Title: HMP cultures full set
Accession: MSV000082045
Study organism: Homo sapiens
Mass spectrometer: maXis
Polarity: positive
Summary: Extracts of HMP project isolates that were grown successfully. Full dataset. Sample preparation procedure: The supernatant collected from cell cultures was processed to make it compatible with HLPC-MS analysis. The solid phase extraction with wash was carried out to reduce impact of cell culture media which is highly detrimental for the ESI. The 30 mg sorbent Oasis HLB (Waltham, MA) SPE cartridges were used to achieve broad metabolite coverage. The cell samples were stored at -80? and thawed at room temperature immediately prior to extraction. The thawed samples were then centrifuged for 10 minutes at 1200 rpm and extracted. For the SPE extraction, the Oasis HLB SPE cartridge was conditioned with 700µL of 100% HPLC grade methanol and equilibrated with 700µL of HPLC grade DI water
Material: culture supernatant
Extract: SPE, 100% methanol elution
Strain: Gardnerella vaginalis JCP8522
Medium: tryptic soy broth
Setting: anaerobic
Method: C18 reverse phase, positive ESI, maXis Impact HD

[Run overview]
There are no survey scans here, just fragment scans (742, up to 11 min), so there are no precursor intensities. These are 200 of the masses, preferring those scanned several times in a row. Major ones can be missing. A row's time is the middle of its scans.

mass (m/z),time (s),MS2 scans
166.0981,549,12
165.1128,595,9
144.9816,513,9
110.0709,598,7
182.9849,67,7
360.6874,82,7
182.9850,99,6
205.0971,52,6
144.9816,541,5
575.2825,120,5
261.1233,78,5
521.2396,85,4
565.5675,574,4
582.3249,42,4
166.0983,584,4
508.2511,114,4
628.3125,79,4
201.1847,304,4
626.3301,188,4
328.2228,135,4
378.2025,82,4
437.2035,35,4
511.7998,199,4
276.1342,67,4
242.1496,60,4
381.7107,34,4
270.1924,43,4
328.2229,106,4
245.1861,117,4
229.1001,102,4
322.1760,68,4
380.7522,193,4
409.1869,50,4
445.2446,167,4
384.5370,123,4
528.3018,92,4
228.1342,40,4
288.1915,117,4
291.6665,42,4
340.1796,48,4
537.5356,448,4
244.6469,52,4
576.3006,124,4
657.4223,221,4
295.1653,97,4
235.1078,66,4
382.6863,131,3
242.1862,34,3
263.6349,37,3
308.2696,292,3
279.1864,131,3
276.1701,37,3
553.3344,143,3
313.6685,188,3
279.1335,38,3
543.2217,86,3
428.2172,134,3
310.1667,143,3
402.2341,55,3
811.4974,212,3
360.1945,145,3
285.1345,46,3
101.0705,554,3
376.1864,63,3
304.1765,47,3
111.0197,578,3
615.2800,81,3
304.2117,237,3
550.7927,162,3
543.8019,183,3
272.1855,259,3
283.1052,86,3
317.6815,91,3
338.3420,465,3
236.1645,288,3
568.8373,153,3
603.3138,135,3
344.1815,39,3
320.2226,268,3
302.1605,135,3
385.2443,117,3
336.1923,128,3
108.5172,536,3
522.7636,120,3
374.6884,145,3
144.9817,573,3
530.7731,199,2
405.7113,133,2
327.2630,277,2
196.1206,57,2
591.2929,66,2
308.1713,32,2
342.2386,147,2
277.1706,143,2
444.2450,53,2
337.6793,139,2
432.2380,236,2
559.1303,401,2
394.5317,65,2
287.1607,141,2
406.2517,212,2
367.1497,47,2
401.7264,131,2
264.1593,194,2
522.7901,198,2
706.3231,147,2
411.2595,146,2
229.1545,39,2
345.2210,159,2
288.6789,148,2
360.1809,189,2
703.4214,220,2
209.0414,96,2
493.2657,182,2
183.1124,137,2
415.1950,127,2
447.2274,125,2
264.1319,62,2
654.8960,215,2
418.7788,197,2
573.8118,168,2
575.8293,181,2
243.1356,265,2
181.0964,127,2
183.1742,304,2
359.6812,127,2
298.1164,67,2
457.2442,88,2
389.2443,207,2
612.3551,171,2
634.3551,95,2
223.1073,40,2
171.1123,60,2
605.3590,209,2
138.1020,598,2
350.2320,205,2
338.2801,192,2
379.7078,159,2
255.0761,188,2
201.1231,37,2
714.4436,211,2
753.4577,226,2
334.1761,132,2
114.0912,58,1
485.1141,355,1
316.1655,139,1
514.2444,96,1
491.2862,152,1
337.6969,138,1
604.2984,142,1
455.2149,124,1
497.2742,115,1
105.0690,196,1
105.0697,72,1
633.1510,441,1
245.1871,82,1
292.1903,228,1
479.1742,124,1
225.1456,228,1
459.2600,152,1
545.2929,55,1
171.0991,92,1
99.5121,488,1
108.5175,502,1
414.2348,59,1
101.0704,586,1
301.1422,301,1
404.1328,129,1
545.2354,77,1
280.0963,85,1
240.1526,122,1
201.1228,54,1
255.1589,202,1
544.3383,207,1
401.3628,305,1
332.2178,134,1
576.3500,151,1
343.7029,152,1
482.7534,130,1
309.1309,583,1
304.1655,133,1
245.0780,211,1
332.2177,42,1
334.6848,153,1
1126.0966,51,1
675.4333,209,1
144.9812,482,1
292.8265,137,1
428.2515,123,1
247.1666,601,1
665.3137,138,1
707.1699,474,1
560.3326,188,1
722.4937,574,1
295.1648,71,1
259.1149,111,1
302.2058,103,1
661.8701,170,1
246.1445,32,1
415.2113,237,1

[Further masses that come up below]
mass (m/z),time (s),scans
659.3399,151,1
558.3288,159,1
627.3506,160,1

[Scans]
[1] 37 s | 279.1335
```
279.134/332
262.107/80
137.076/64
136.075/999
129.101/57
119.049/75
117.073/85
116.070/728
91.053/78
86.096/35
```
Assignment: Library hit: tyrosyl-proline; C14H18N2O4; [M+H]+; NC(Cc1ccc(O)cc1)C(=O)N1CCCC1C(=O)O.
Peaks: 86.096 C5H12N+; 91.053 C7H7+ benzyl/tropylium; 116.070 C5H10NO2+ from *N1CCCC1C(=O)O; 119.049 C8H7O+; 136.075 C8H10NO+ tyrosine immonium; 262.107 C14H16NO4+ loss of NH3; 279.134 C14H19N2O4+ (precursor)

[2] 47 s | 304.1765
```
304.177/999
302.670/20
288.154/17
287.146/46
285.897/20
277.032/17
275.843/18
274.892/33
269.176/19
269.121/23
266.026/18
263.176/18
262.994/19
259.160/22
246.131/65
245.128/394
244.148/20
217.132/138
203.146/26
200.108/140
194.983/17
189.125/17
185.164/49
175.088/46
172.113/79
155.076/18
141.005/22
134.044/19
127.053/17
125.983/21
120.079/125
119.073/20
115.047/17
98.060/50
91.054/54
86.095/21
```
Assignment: [M+H]+ of C15H21N5O2; probably N=C(N)NCCCC1NC(=O)C(Cc2ccccc2)NC1=O or a near isomer.
Peaks: 86.095 C5H12N+; 91.054 C7H7+; 98.060 C5H8NO+; 127.053 C10H7+; 134.044 C5H4N5+; 172.113 C12H14N+; 200.108 C13H14NO+; 217.132 C13H17N2O+ loss of C2H5N3O; 245.128 C14H17N2O2+ loss of CH5N3; 304.177 C15H22N5O2+ (precursor)

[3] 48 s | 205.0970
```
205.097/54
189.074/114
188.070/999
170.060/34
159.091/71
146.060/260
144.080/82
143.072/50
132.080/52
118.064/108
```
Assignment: Tryptophan, C11H12N2O2, [M+H]+, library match (level 2). SMILES NC(Cc1c[nH]c2ccccc12)C(=O)O Could also be O=C(O)CNCc1c[nH]c2ccccc12.
Peaks: 118.064 C8H8N+ loss of C3H5NO2; 132.080 C9H10N+ loss of C2H3NO2; 144.080 C10H10N+ loss of CH3NO2; 146.060 C9H8NO+ loss of C2H5NO; 159.091 C10H11N2+ loss of CH2O2; 170.060 C11H8NO+ loss of H2O + NH3; 188.070 C11H10NO2+ loss of NH3; 205.097 C11H13N2O2+ (precursor)

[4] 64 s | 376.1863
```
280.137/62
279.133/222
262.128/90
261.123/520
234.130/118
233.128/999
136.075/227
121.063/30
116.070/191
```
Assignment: [M+H]+ of C19H25N3O5; probably Pro-Tyr-Pro, O=C(NC(Cc1ccc(O)cc1)C(=O)N1CCCC1C(=O)O)C1CCCN1 or a near isomer.
Peaks: 116.070 C5H10NO2+; 136.075 C8H10NO+; 233.128 C13H17N2O2+; 261.123 C14H17N2O3+; 279.133 C14H19N2O4+ loss of C5H7NO

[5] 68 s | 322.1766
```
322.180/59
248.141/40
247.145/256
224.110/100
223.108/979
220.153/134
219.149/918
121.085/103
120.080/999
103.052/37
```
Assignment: [M+H]+ of C16H23N3O4; probably Val-Phe-Gly, CC(C)C(N)C(=O)NC(Cc1ccccc1)C(=O)NCC(=O)O or a near isomer.
Peaks: 120.080 C8H10N+; 219.149 C13H19N2O+; 223.108 C11H15N2O3+ loss of C5H9NO

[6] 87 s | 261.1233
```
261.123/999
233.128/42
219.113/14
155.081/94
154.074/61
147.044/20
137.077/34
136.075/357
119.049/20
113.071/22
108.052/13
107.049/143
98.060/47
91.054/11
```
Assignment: Tentative: cyclo(tyrosyl-prolyl) (C14H16N2O3, [M+H]+), O=C1C(Cc2ccc(O)cc2)N=C(O)C2CCCN12, or a close isomer.
Peaks: 91.054 C7H7+; 98.060 C5H8NO+; 107.049 C7H7O+; 113.071 C5H9N2O+; 119.049 C8H7O+; 136.075 C8H10NO+; 147.044 C9H7O2+; 154.074 C7H10N2O2+•; 155.081 C7H11N2O2+; 233.128 C13H17N2O2+ loss of CO; 261.123 C14H17N2O3+ (precursor)

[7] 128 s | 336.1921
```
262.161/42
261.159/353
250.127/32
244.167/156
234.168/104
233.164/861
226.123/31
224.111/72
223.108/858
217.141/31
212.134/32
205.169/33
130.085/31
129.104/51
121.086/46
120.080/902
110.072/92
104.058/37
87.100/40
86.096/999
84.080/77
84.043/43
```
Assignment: Tentatively Leu-Phe-Gly, CC(C)CC(N)C(=O)NC(Cc1ccccc1)C(=O)NCC(=O)O or a related isomer (C17H25N3O4, [M+H]+).
Peaks: 84.043 C4H6NO+; 84.080 C5H10N+; 86.096 C5H12N+; 120.080 C8H10N+; 223.108 C11H15N2O3+; 233.164 C14H21N2O+; 244.167 C16H22NO+ loss of CH4N2O3; 261.159 C15H21N2O2+ loss of C2H5NO2
Candidates for C17H25N3O4 [M+H]+, with the chance of each: Leu-Phe-Gly, CC(C)CC(N)C(=O)NC(Cc1ccccc1)C(=O)NCC(=O)O 38%; Ile-Phe-Gly, CCC(C)C(N)C(=O)NC(Cc1ccccc1)C(=O)NCC(=O)O 7%; none of these 55%

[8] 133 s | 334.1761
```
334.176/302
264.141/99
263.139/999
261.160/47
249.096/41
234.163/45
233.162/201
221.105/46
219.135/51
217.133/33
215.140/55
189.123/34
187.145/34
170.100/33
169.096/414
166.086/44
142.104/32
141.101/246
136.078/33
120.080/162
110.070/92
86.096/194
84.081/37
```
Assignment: [M+H]+ of C17H23N3O4; probably Ala-Pro-Phe, CC(N)C(=O)N1CCCC1C(=O)NC(Cc1ccccc1)C(=O)O or a near isomer.
Peaks: 86.096 C5H12N+; 110.070 C5H8N3+; 120.080 C8H10N+; 141.101 C7H13N2O+; 166.086 C9H12NO2+; 169.096 C8H13N2O2+; 215.140 C10H19N2O3+; 221.105 C15H13N2+; 233.162 C14H21N2O+; 261.160 C15H21N2O2+ loss of C2H3NO2; 263.139 C14H19N2O3+ loss of C3H5NO; 334.176 C17H24N3O4+ (precursor)

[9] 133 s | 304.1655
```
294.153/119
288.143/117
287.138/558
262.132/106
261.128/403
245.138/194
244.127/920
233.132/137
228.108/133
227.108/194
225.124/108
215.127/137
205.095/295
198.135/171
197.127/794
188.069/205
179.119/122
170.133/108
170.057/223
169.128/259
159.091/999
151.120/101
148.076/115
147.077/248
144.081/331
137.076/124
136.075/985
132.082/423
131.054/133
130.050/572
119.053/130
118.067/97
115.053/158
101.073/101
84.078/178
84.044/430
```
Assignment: Tentatively Val-trp, CC(C)C(N)C(=O)NC(Cc1c[nH]c2ccccc12)C(=O)O or a related isomer (C16H21N3O3, [M+H]+).
Peaks: 84.044 C4H6NO+; 115.053 C9H7+; 130.050 C5H8NO3+; 136.075 C8H10NO+; 144.081 C10H10N+; 147.077 C5H11N2O3+; 148.076 C9H10NO+; 159.091 C10H11N2+; 188.069 C11H10NO2+; 197.127 C10H17N2O2+; 205.095 C11H13N2O2+ loss of C5H9NO; 225.124 C11H17N2O3+ loss of C5H5N; 287.138 C16H19N2O3+ loss of NH3
Candidates for C16H21N3O3 [M+H]+, with the chance of each: Val-trp, CC(C)C(N)C(=O)NC(Cc1c[nH]c2ccccc12)C(=O)O 19%; tryptophylvaline, CC(C)C(NC(=O)C(N)Cc1c[nH]c2ccccc12)C(=O)O 17%; none of these 64%

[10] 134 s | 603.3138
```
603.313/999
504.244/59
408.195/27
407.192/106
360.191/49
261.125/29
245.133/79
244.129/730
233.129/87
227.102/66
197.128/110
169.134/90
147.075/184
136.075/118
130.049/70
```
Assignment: [M+H]+ of C29H42N6O8; probably CC(C)C(N)C(=O)N1CCCC1C(=O)NC(Cc1ccc(O)cc1)C(=O)N1CCCC1C(=O)NC(CCC(N)=O)C(=O)O or a near isomer.
Peaks: 130.049 C5H8NO3+; 136.075 C8H10NO+; 147.075 C5H11N2O3+; 169.134 C9H17N2O+; 197.128 C10H17N2O2+; 233.129 C13H17N2O2+; 244.129 C10H18N3O4+; 360.191 C19H26N3O4+; 504.244 C24H34N5O7+ loss of C5H9NO; 603.313 C29H43N6O8+ (precursor)

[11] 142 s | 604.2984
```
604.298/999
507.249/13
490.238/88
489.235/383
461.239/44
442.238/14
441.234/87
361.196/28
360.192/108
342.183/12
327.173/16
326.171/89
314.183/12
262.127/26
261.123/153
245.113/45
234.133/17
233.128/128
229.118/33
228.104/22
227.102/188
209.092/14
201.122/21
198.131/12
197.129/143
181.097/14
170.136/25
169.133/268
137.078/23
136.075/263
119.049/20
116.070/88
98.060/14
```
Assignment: [M+H]+ of C29H41N5O9; probably beta-casochemotide-1, CC(C)C(NC(=O)C1CCCN1C(=O)C(N)Cc1ccc(O)cc1)C(=O)NC(CCC(=O)O)C(=O)N1CCCC1C(=O)O or a near isomer.
Peaks: 116.070 C5H10NO2+; 119.049 C8H7O+; 136.075 C8H10NO+; 169.133 C9H17N2O+; 197.129 C10H17N2O2+; 201.122 C9H17N2O3+; 227.102 C10H15N2O4+; 229.118 C10H17N2O4+; 233.128 C13H17N2O2+; 245.113 C10H17N2O5+; 261.123 C14H17N2O3+; 604.298 C29H42N5O9+ (precursor)

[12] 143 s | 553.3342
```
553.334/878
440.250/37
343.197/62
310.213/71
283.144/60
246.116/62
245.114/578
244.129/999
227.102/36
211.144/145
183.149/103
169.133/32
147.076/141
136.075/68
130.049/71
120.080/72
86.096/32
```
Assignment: Tentatively CC(C)CC(N)C(=O)N1CCCC1C(=O)NC(C(=O)N1CCCC1C(=O)NC(CCC(N)=O)C(=O)O)C(C)C or a related isomer (C26H44N6O7, [M+H]+).
Peaks: 120.080 C8H10N+; 130.049 C5H8NO3+; 136.075 C8H10NO+; 147.076 C5H11N2O3+; 183.149 C10H19N2O+; 211.144 C11H19N2O2+; 244.129 C10H18N3O4+; 283.144 C17H19N2O2+; 553.334 C26H45N6O7+ (precursor)

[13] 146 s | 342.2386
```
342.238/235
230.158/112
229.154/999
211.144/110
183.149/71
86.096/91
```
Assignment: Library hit: diprotin A; C17H31N3O4; [M+H]+; CCC(C)C(N)C(=O)N1CCCC1C(=O)NC(C(=O)O)C(C)CC. Isomers are not excluded.
Peaks: 86.096 C5H12N+; 183.149 C10H19N2O+; 211.144 C11H19N2O2+; 229.154 C11H21N2O3+; 342.238 C17H32N3O4+ (precursor)

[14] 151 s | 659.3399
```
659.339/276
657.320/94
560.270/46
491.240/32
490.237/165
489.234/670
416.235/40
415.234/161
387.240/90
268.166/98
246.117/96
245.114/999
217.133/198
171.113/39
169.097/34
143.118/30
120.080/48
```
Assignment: [M+H]+ of C32H46N6O9; probably CC(NC(=O)C(N)C(C)C)C(=O)N1CCCC1C(=O)NC(Cc1ccccc1)C(=O)N1CCCC1C(=O)NC(CCC(=O)O)C(=O)O or a near isomer. Class: Carboxylic acids and derivatives.
Peaks: 120.080 C8H10N+; 217.133 C13H17N2O+; 560.270 C27H38N5O8+ loss of C5H9NO; 659.339 C32H47N6O9+ (precursor)

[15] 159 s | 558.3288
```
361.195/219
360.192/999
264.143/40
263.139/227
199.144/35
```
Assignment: [M+H]+ of C29H43N5O6; probably CC(C)C(N)C(=O)NC(C(=O)N1CCCC1C(=O)N1CCCC1C(=O)NC(Cc1ccccc1)C(=O)O)C(C)C or a near isomer. Class: Polypeptides.
Peaks: 263.139 C14H19N2O3+; 360.192 C19H26N3O4+

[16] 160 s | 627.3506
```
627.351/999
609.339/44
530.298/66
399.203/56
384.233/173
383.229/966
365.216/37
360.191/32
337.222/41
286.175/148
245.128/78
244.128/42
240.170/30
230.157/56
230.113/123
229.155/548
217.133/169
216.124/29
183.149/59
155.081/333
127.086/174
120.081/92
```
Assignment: [M+H]+ of C32H46N6O7; probably Isoleucine, L-prolyl-phenylalanyl-prolylglycyl-prolyl-, CCC(C)C(NC(=O)C1CCCN1C(=O)CNC(=O)C1CCCN1C(=O)C(Cc1ccccc1)NC(=O)C1CCCN1)C(=O)O or a near isomer. Class: Polypeptides.
Peaks: 120.081 C8H10N+; 127.086 C6H11N2O+; 155.081 C7H11N2O2+; 183.149 C10H19N2O+; 217.133 C13H17N2O+; 229.155 C11H21N2O3+; 230.113 C9H16N3O4+; 244.128 C10H18N3O4+; 245.128 C14H17N2O2+; 286.175 C13H24N3O4+; 399.203 C21H27N4O4+; 609.339 C32H45N6O6+ loss of H2O; 627.351 C32H47N6O7+ (precursor)

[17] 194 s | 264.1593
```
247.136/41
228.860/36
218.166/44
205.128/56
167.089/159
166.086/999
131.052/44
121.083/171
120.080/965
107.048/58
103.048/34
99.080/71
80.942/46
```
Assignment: Level 2: Phe-C6:0 | C15H21NO3 | [M+H]+ | CCCCCC(=O)NC(Cc1ccccc1)C(=O)O.
Peaks: 99.080 C6H11O+ from *C(=O)CCCCC; 120.080 C8H10N+ phenylalanine immonium; 166.086 C9H12NO2+ from *NC(Cc1ccccc1)C(=O)O

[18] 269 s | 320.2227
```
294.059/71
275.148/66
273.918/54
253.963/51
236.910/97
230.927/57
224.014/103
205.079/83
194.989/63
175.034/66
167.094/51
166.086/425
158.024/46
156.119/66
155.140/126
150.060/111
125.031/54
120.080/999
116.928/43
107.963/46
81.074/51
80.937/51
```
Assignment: [M+H]+ of C19H29NO3; probably Phe-C10:0, CCCCCCCCCC(=O)NC(Cc1ccccc1)C(=O)O or a near isomer. Class: Carboxylic acids and derivatives.
Peaks: 120.080 C8H10N+; 166.086 C9H12NO2+
Candidates for C19H29NO3 [M+H]+, with the chance of each: Phe-C10:0, CCCCCCCCCC(=O)NC(Cc1ccccc1)C(=O)O 38%; 2-(3,7-dimethyloctanoylamino)-3-phenylpropanoic acid, CC(C)CCCC(C)CC(=O)NC(Cc1ccccc1)C(=O)O 4%; none of these 58%

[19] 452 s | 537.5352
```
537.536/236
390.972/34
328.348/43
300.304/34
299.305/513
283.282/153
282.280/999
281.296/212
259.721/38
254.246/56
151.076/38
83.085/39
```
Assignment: Tentatively N-[2-(hexadecanoylamino)ethyl]hexadecanamide, CCCCCCCCCCCCCCCC(=O)NCCNC(=O)CCCCCCCCCCCCCCC or a related isomer (C34H68N2O2, [M+H]+). Class: Fatty Acyls.
Peaks: 254.246 C16H32NO+; 281.296 C18H37N2+; 282.280 C18H36NO+; 299.305 C18H39N2O+; 537.536 C34H69N2O2+ (precursor)

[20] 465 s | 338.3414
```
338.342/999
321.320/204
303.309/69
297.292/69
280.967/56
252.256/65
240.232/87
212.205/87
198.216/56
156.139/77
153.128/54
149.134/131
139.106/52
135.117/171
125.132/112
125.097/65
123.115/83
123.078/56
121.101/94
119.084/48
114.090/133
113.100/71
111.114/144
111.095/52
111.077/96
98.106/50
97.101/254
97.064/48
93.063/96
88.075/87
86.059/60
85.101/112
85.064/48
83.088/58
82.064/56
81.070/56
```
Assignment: Probably FA 22:1 amide, C22H43NO, as [M+H]+.

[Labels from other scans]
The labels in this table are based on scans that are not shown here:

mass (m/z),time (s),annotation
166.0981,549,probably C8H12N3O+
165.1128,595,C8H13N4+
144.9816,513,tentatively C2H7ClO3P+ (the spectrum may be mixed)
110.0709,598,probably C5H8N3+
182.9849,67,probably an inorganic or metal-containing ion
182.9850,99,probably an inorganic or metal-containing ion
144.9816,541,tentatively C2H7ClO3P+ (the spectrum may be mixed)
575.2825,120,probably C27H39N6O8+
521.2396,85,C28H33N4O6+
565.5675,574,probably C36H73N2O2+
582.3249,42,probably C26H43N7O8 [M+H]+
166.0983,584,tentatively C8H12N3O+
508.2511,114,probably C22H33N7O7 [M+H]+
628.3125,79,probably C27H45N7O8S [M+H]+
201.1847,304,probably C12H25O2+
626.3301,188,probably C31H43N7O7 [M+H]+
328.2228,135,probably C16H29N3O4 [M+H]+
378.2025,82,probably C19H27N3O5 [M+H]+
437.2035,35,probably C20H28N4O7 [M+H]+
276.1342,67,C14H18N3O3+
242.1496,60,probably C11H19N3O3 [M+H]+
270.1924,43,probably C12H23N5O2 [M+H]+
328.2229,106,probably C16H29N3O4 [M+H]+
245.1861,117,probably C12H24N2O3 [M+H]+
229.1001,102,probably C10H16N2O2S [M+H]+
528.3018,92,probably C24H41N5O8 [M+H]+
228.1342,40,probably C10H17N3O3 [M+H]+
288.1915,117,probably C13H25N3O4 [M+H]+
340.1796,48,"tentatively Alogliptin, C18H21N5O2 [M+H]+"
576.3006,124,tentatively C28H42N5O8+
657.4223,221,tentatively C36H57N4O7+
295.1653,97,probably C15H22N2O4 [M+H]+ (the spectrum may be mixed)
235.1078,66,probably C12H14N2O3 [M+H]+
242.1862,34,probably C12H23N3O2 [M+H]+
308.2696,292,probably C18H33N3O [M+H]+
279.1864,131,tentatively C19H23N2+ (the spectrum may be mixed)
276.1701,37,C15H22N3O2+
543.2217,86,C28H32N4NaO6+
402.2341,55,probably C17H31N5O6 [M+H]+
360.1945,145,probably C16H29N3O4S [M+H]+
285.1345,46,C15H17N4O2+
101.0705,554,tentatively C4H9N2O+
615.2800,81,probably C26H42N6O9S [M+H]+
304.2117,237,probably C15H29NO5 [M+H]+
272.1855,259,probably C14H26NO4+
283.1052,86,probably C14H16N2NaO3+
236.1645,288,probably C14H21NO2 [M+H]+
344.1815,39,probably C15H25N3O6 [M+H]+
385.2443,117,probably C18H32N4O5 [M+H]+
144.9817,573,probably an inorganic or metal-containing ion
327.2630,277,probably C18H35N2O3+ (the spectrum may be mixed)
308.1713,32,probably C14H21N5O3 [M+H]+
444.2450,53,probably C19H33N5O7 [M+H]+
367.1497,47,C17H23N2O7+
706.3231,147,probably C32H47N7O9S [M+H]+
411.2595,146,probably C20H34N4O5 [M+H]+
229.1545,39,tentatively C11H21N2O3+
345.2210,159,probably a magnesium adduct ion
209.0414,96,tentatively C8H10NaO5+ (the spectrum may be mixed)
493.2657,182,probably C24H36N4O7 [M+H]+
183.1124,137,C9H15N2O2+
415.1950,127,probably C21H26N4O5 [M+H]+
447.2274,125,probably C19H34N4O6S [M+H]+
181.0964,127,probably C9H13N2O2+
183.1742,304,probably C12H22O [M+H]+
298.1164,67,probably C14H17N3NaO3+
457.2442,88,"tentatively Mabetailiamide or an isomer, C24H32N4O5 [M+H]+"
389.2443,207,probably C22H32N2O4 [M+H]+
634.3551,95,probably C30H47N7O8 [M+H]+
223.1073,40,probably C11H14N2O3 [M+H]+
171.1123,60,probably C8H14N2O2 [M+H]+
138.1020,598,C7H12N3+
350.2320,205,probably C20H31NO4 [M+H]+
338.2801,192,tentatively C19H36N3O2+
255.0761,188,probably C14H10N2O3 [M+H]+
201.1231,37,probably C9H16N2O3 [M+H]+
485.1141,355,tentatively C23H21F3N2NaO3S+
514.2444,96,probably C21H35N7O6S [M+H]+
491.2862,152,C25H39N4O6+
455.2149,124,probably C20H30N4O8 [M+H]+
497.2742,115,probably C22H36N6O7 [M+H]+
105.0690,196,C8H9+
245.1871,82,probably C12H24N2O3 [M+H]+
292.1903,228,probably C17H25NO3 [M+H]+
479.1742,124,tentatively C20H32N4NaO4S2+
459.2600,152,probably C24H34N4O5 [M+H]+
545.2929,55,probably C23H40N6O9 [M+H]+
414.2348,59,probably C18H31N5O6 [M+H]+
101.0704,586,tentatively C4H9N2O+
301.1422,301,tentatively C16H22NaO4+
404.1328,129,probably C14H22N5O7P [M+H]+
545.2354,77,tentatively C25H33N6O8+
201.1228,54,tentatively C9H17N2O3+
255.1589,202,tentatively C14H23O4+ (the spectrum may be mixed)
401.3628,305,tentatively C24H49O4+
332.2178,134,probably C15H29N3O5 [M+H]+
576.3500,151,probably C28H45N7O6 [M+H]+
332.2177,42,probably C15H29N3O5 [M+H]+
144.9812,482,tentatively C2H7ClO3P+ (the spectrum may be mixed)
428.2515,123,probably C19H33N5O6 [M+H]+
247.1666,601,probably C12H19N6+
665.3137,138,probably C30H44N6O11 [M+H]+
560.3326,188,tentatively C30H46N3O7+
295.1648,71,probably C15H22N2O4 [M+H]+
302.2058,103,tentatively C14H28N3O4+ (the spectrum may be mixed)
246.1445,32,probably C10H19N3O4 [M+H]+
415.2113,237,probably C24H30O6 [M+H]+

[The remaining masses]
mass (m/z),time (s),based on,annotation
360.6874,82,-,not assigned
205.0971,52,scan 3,"putatively Tryptophan or an isomer, C11H12N2O2 [M+H]+"
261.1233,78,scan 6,"tentatively cyclo(tyrosyl-prolyl) or an isomer, C14H16N2O3 [M+H]+"
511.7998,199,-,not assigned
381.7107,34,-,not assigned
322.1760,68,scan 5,"likely Val-Phe-Gly or an isomer, C16H23N3O4 [M+H]+"
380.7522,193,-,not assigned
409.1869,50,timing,probably [2M+H]+ of the molecule that gives 205.0971 (putatively Tryptophan or an isomer)
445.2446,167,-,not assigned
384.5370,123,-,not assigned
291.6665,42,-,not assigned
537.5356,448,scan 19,"tentatively N-[2-(hexadecanoylamino)ethyl]hexadecanamide or an isomer, C34H68N2O2 [M+H]+, usually a lab contaminant"
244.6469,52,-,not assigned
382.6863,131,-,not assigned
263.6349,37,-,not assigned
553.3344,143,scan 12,"tentatively CC(C)CC(N)C(=O)N1CCCC1C(=O)NC(C(=O)N1CCCC1C(=O)NC(CCC(N)=O)C(=O)O)C(C)C or an isomer, C26H44N6O7 [M+H]+"
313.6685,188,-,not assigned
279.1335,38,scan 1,"putatively tyrosyl-proline, C14H18N2O4 [M+H]+"
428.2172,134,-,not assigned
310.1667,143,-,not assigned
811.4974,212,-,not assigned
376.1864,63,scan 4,"likely Pro-Tyr-Pro or an isomer, C19H25N3O5 [M+H]+"
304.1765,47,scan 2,"likely N=C(N)NCCCC1NC(=O)C(Cc2ccccc2)NC1=O or an isomer, C15H21N5O2 [M+H]+"
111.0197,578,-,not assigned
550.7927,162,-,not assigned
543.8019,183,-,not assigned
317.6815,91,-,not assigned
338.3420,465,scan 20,"likely FA 22:1 amide, C22H43NO [M+H]+, usually a lab contaminant"
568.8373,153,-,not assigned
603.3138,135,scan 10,"likely CC(C)C(N)C(=O)N1CCCC1C(=O)NC(Cc1ccc(O)cc1)C(=O)N1CCCC1C(=O)NC(CCC(N)=O)C(=O)O or an isomer, C29H42N6O8 [M+H]+"
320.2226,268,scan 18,"likely Phe-C10:0 or an isomer, C19H29NO3 [M+H]+"
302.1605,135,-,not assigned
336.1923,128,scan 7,"tentatively Leu-Phe-Gly or an isomer, C17H25N3O4 [M+H]+"
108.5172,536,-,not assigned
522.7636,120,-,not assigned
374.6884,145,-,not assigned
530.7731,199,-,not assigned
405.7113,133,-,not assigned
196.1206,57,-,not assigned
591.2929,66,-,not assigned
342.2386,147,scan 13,"putatively diprotin A or an isomer, C17H31N3O4 [M+H]+"
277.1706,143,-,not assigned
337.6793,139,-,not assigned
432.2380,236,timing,probably [M+NH4]+ of the molecule that gives 415.2113 (C24H30O6)
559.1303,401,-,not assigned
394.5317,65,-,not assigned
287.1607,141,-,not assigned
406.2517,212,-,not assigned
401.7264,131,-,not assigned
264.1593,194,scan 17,"putatively Phe-C6:0, C15H21NO3 [M+H]+"
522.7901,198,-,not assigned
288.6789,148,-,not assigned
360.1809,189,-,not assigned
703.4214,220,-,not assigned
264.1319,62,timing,probably [M+Na]+ of the molecule that gives 242.1496 (C11H19N3O3)
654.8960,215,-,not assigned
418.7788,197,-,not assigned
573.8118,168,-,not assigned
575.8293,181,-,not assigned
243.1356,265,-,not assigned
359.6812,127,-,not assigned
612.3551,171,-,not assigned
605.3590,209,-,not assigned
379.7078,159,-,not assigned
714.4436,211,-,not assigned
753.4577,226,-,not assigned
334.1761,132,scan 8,"likely Ala-Pro-Phe or an isomer, C17H23N3O4 [M+H]+"
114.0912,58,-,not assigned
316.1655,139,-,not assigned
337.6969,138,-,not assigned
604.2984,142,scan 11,"likely beta-casochemotide-1 or an isomer, C29H41N5O9 [M+H]+"
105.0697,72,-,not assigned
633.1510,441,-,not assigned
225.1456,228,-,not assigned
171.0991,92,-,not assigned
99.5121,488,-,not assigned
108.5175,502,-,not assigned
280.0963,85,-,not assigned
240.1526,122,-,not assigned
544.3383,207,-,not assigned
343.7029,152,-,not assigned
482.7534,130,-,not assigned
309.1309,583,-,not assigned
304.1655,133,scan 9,"tentatively Val-trp or an isomer, C16H21N3O3 [M+H]+"
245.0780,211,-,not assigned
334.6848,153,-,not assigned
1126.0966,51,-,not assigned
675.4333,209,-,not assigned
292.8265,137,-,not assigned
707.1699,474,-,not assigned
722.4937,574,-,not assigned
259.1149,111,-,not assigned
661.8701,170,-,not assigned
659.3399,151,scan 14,"likely CC(NC(=O)C(N)C(C)C)C(=O)N1CCCC1C(=O)NC(Cc1ccccc1)C(=O)N1CCCC1C(=O)NC(CCC(=O)O)C(=O)O or an isomer, C32H46N6O9 [M+H]+"
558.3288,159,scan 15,"likely CC(C)C(N)C(=O)NC(C(=O)N1CCCC1C(=O)N1CCCC1C(=O)NC(Cc1ccccc1)C(=O)O)C(C)C or an isomer, C29H43N5O6 [M+H]+"
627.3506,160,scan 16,"likely Isoleucine, L-prolyl-phenylalanyl-prolylglycyl-prolyl- or an isomer, C32H46N6O7 [M+H]+"

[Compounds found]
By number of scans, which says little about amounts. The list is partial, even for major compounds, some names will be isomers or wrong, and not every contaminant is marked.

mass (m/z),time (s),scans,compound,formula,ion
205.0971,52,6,putatively Tryptophan or an isomer,C11H12N2O2,[M+H]+
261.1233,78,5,tentatively cyclo(tyrosyl-prolyl) or an isomer,C14H16N2O3,[M+H]+
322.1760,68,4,likely Val-Phe-Gly or an isomer,C16H23N3O4,[M+H]+
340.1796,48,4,tentatively Alogliptin,C18H21N5O2,[M+H]+
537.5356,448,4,"tentatively N-[2-(hexadecanoylamino)ethyl]hexadecanamide or an isomer, usually a lab contaminant",C34H68N2O2,[M+H]+
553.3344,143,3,tentatively CC(C)CC(N)C(=O)N1CCCC1C(=O)NC(C(=O)N1CCCC1C(=O)NC(CCC(N)=O)C(=O)O)C(C)C or an isomer,C26H44N6O7,[M+H]+
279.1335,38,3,putatively tyrosyl-proline,C14H18N2O4,[M+H]+
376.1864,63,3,likely Pro-Tyr-Pro or an isomer,C19H25N3O5,[M+H]+
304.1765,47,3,likely N=C(N)NCCCC1NC(=O)C(Cc2ccccc2)NC1=O or an isomer,C15H21N5O2,[M+H]+
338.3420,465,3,"likely FA 22:1 amide, usually a lab contaminant",C22H43NO,[M+H]+
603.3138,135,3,likely CC(C)C(N)C(=O)N1CCCC1C(=O)NC(Cc1ccc(O)cc1)C(=O)N1CCCC1C(=O)NC(CCC(N)=O)C(=O)O or an isomer,C29H42N6O8,[M+H]+
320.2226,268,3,likely Phe-C10:0 or an isomer,C19H29NO3,[M+H]+
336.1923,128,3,tentatively Leu-Phe-Gly or an isomer,C17H25N3O4,[M+H]+
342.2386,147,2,putatively diprotin A or an isomer,C17H31N3O4,[M+H]+
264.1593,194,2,putatively Phe-C6:0,C15H21NO3,[M+H]+
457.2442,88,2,tentatively Mabetailiamide or an isomer,C24H32N4O5,[M+H]+
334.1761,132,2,likely Ala-Pro-Phe or an isomer,C17H23N3O4,[M+H]+
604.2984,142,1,likely beta-casochemotide-1 or an isomer,C29H41N5O9,[M+H]+
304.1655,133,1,tentatively Val-trp or an isomer,C16H21N3O3,[M+H]+
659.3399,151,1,likely CC(NC(=O)C(N)C(C)C)C(=O)N1CCCC1C(=O)NC(Cc1ccccc1)C(=O)N1CCCC1C(=O)NC(CCC(=O)O)C(=O)O or an isomer,C32H46N6O9,[M+H]+
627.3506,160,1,"likely Isoleucine, L-prolyl-phenylalanyl-prolylglycyl-prolyl- or an isomer",C32H46N6O7,[M+H]+
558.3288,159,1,likely CC(C)C(N)C(=O)NC(C(=O)N1CCCC1C(=O)N1CCCC1C(=O)NC(Cc1ccccc1)C(=O)O)C(C)C or an isomer,C29H43N5O6,[M+H]+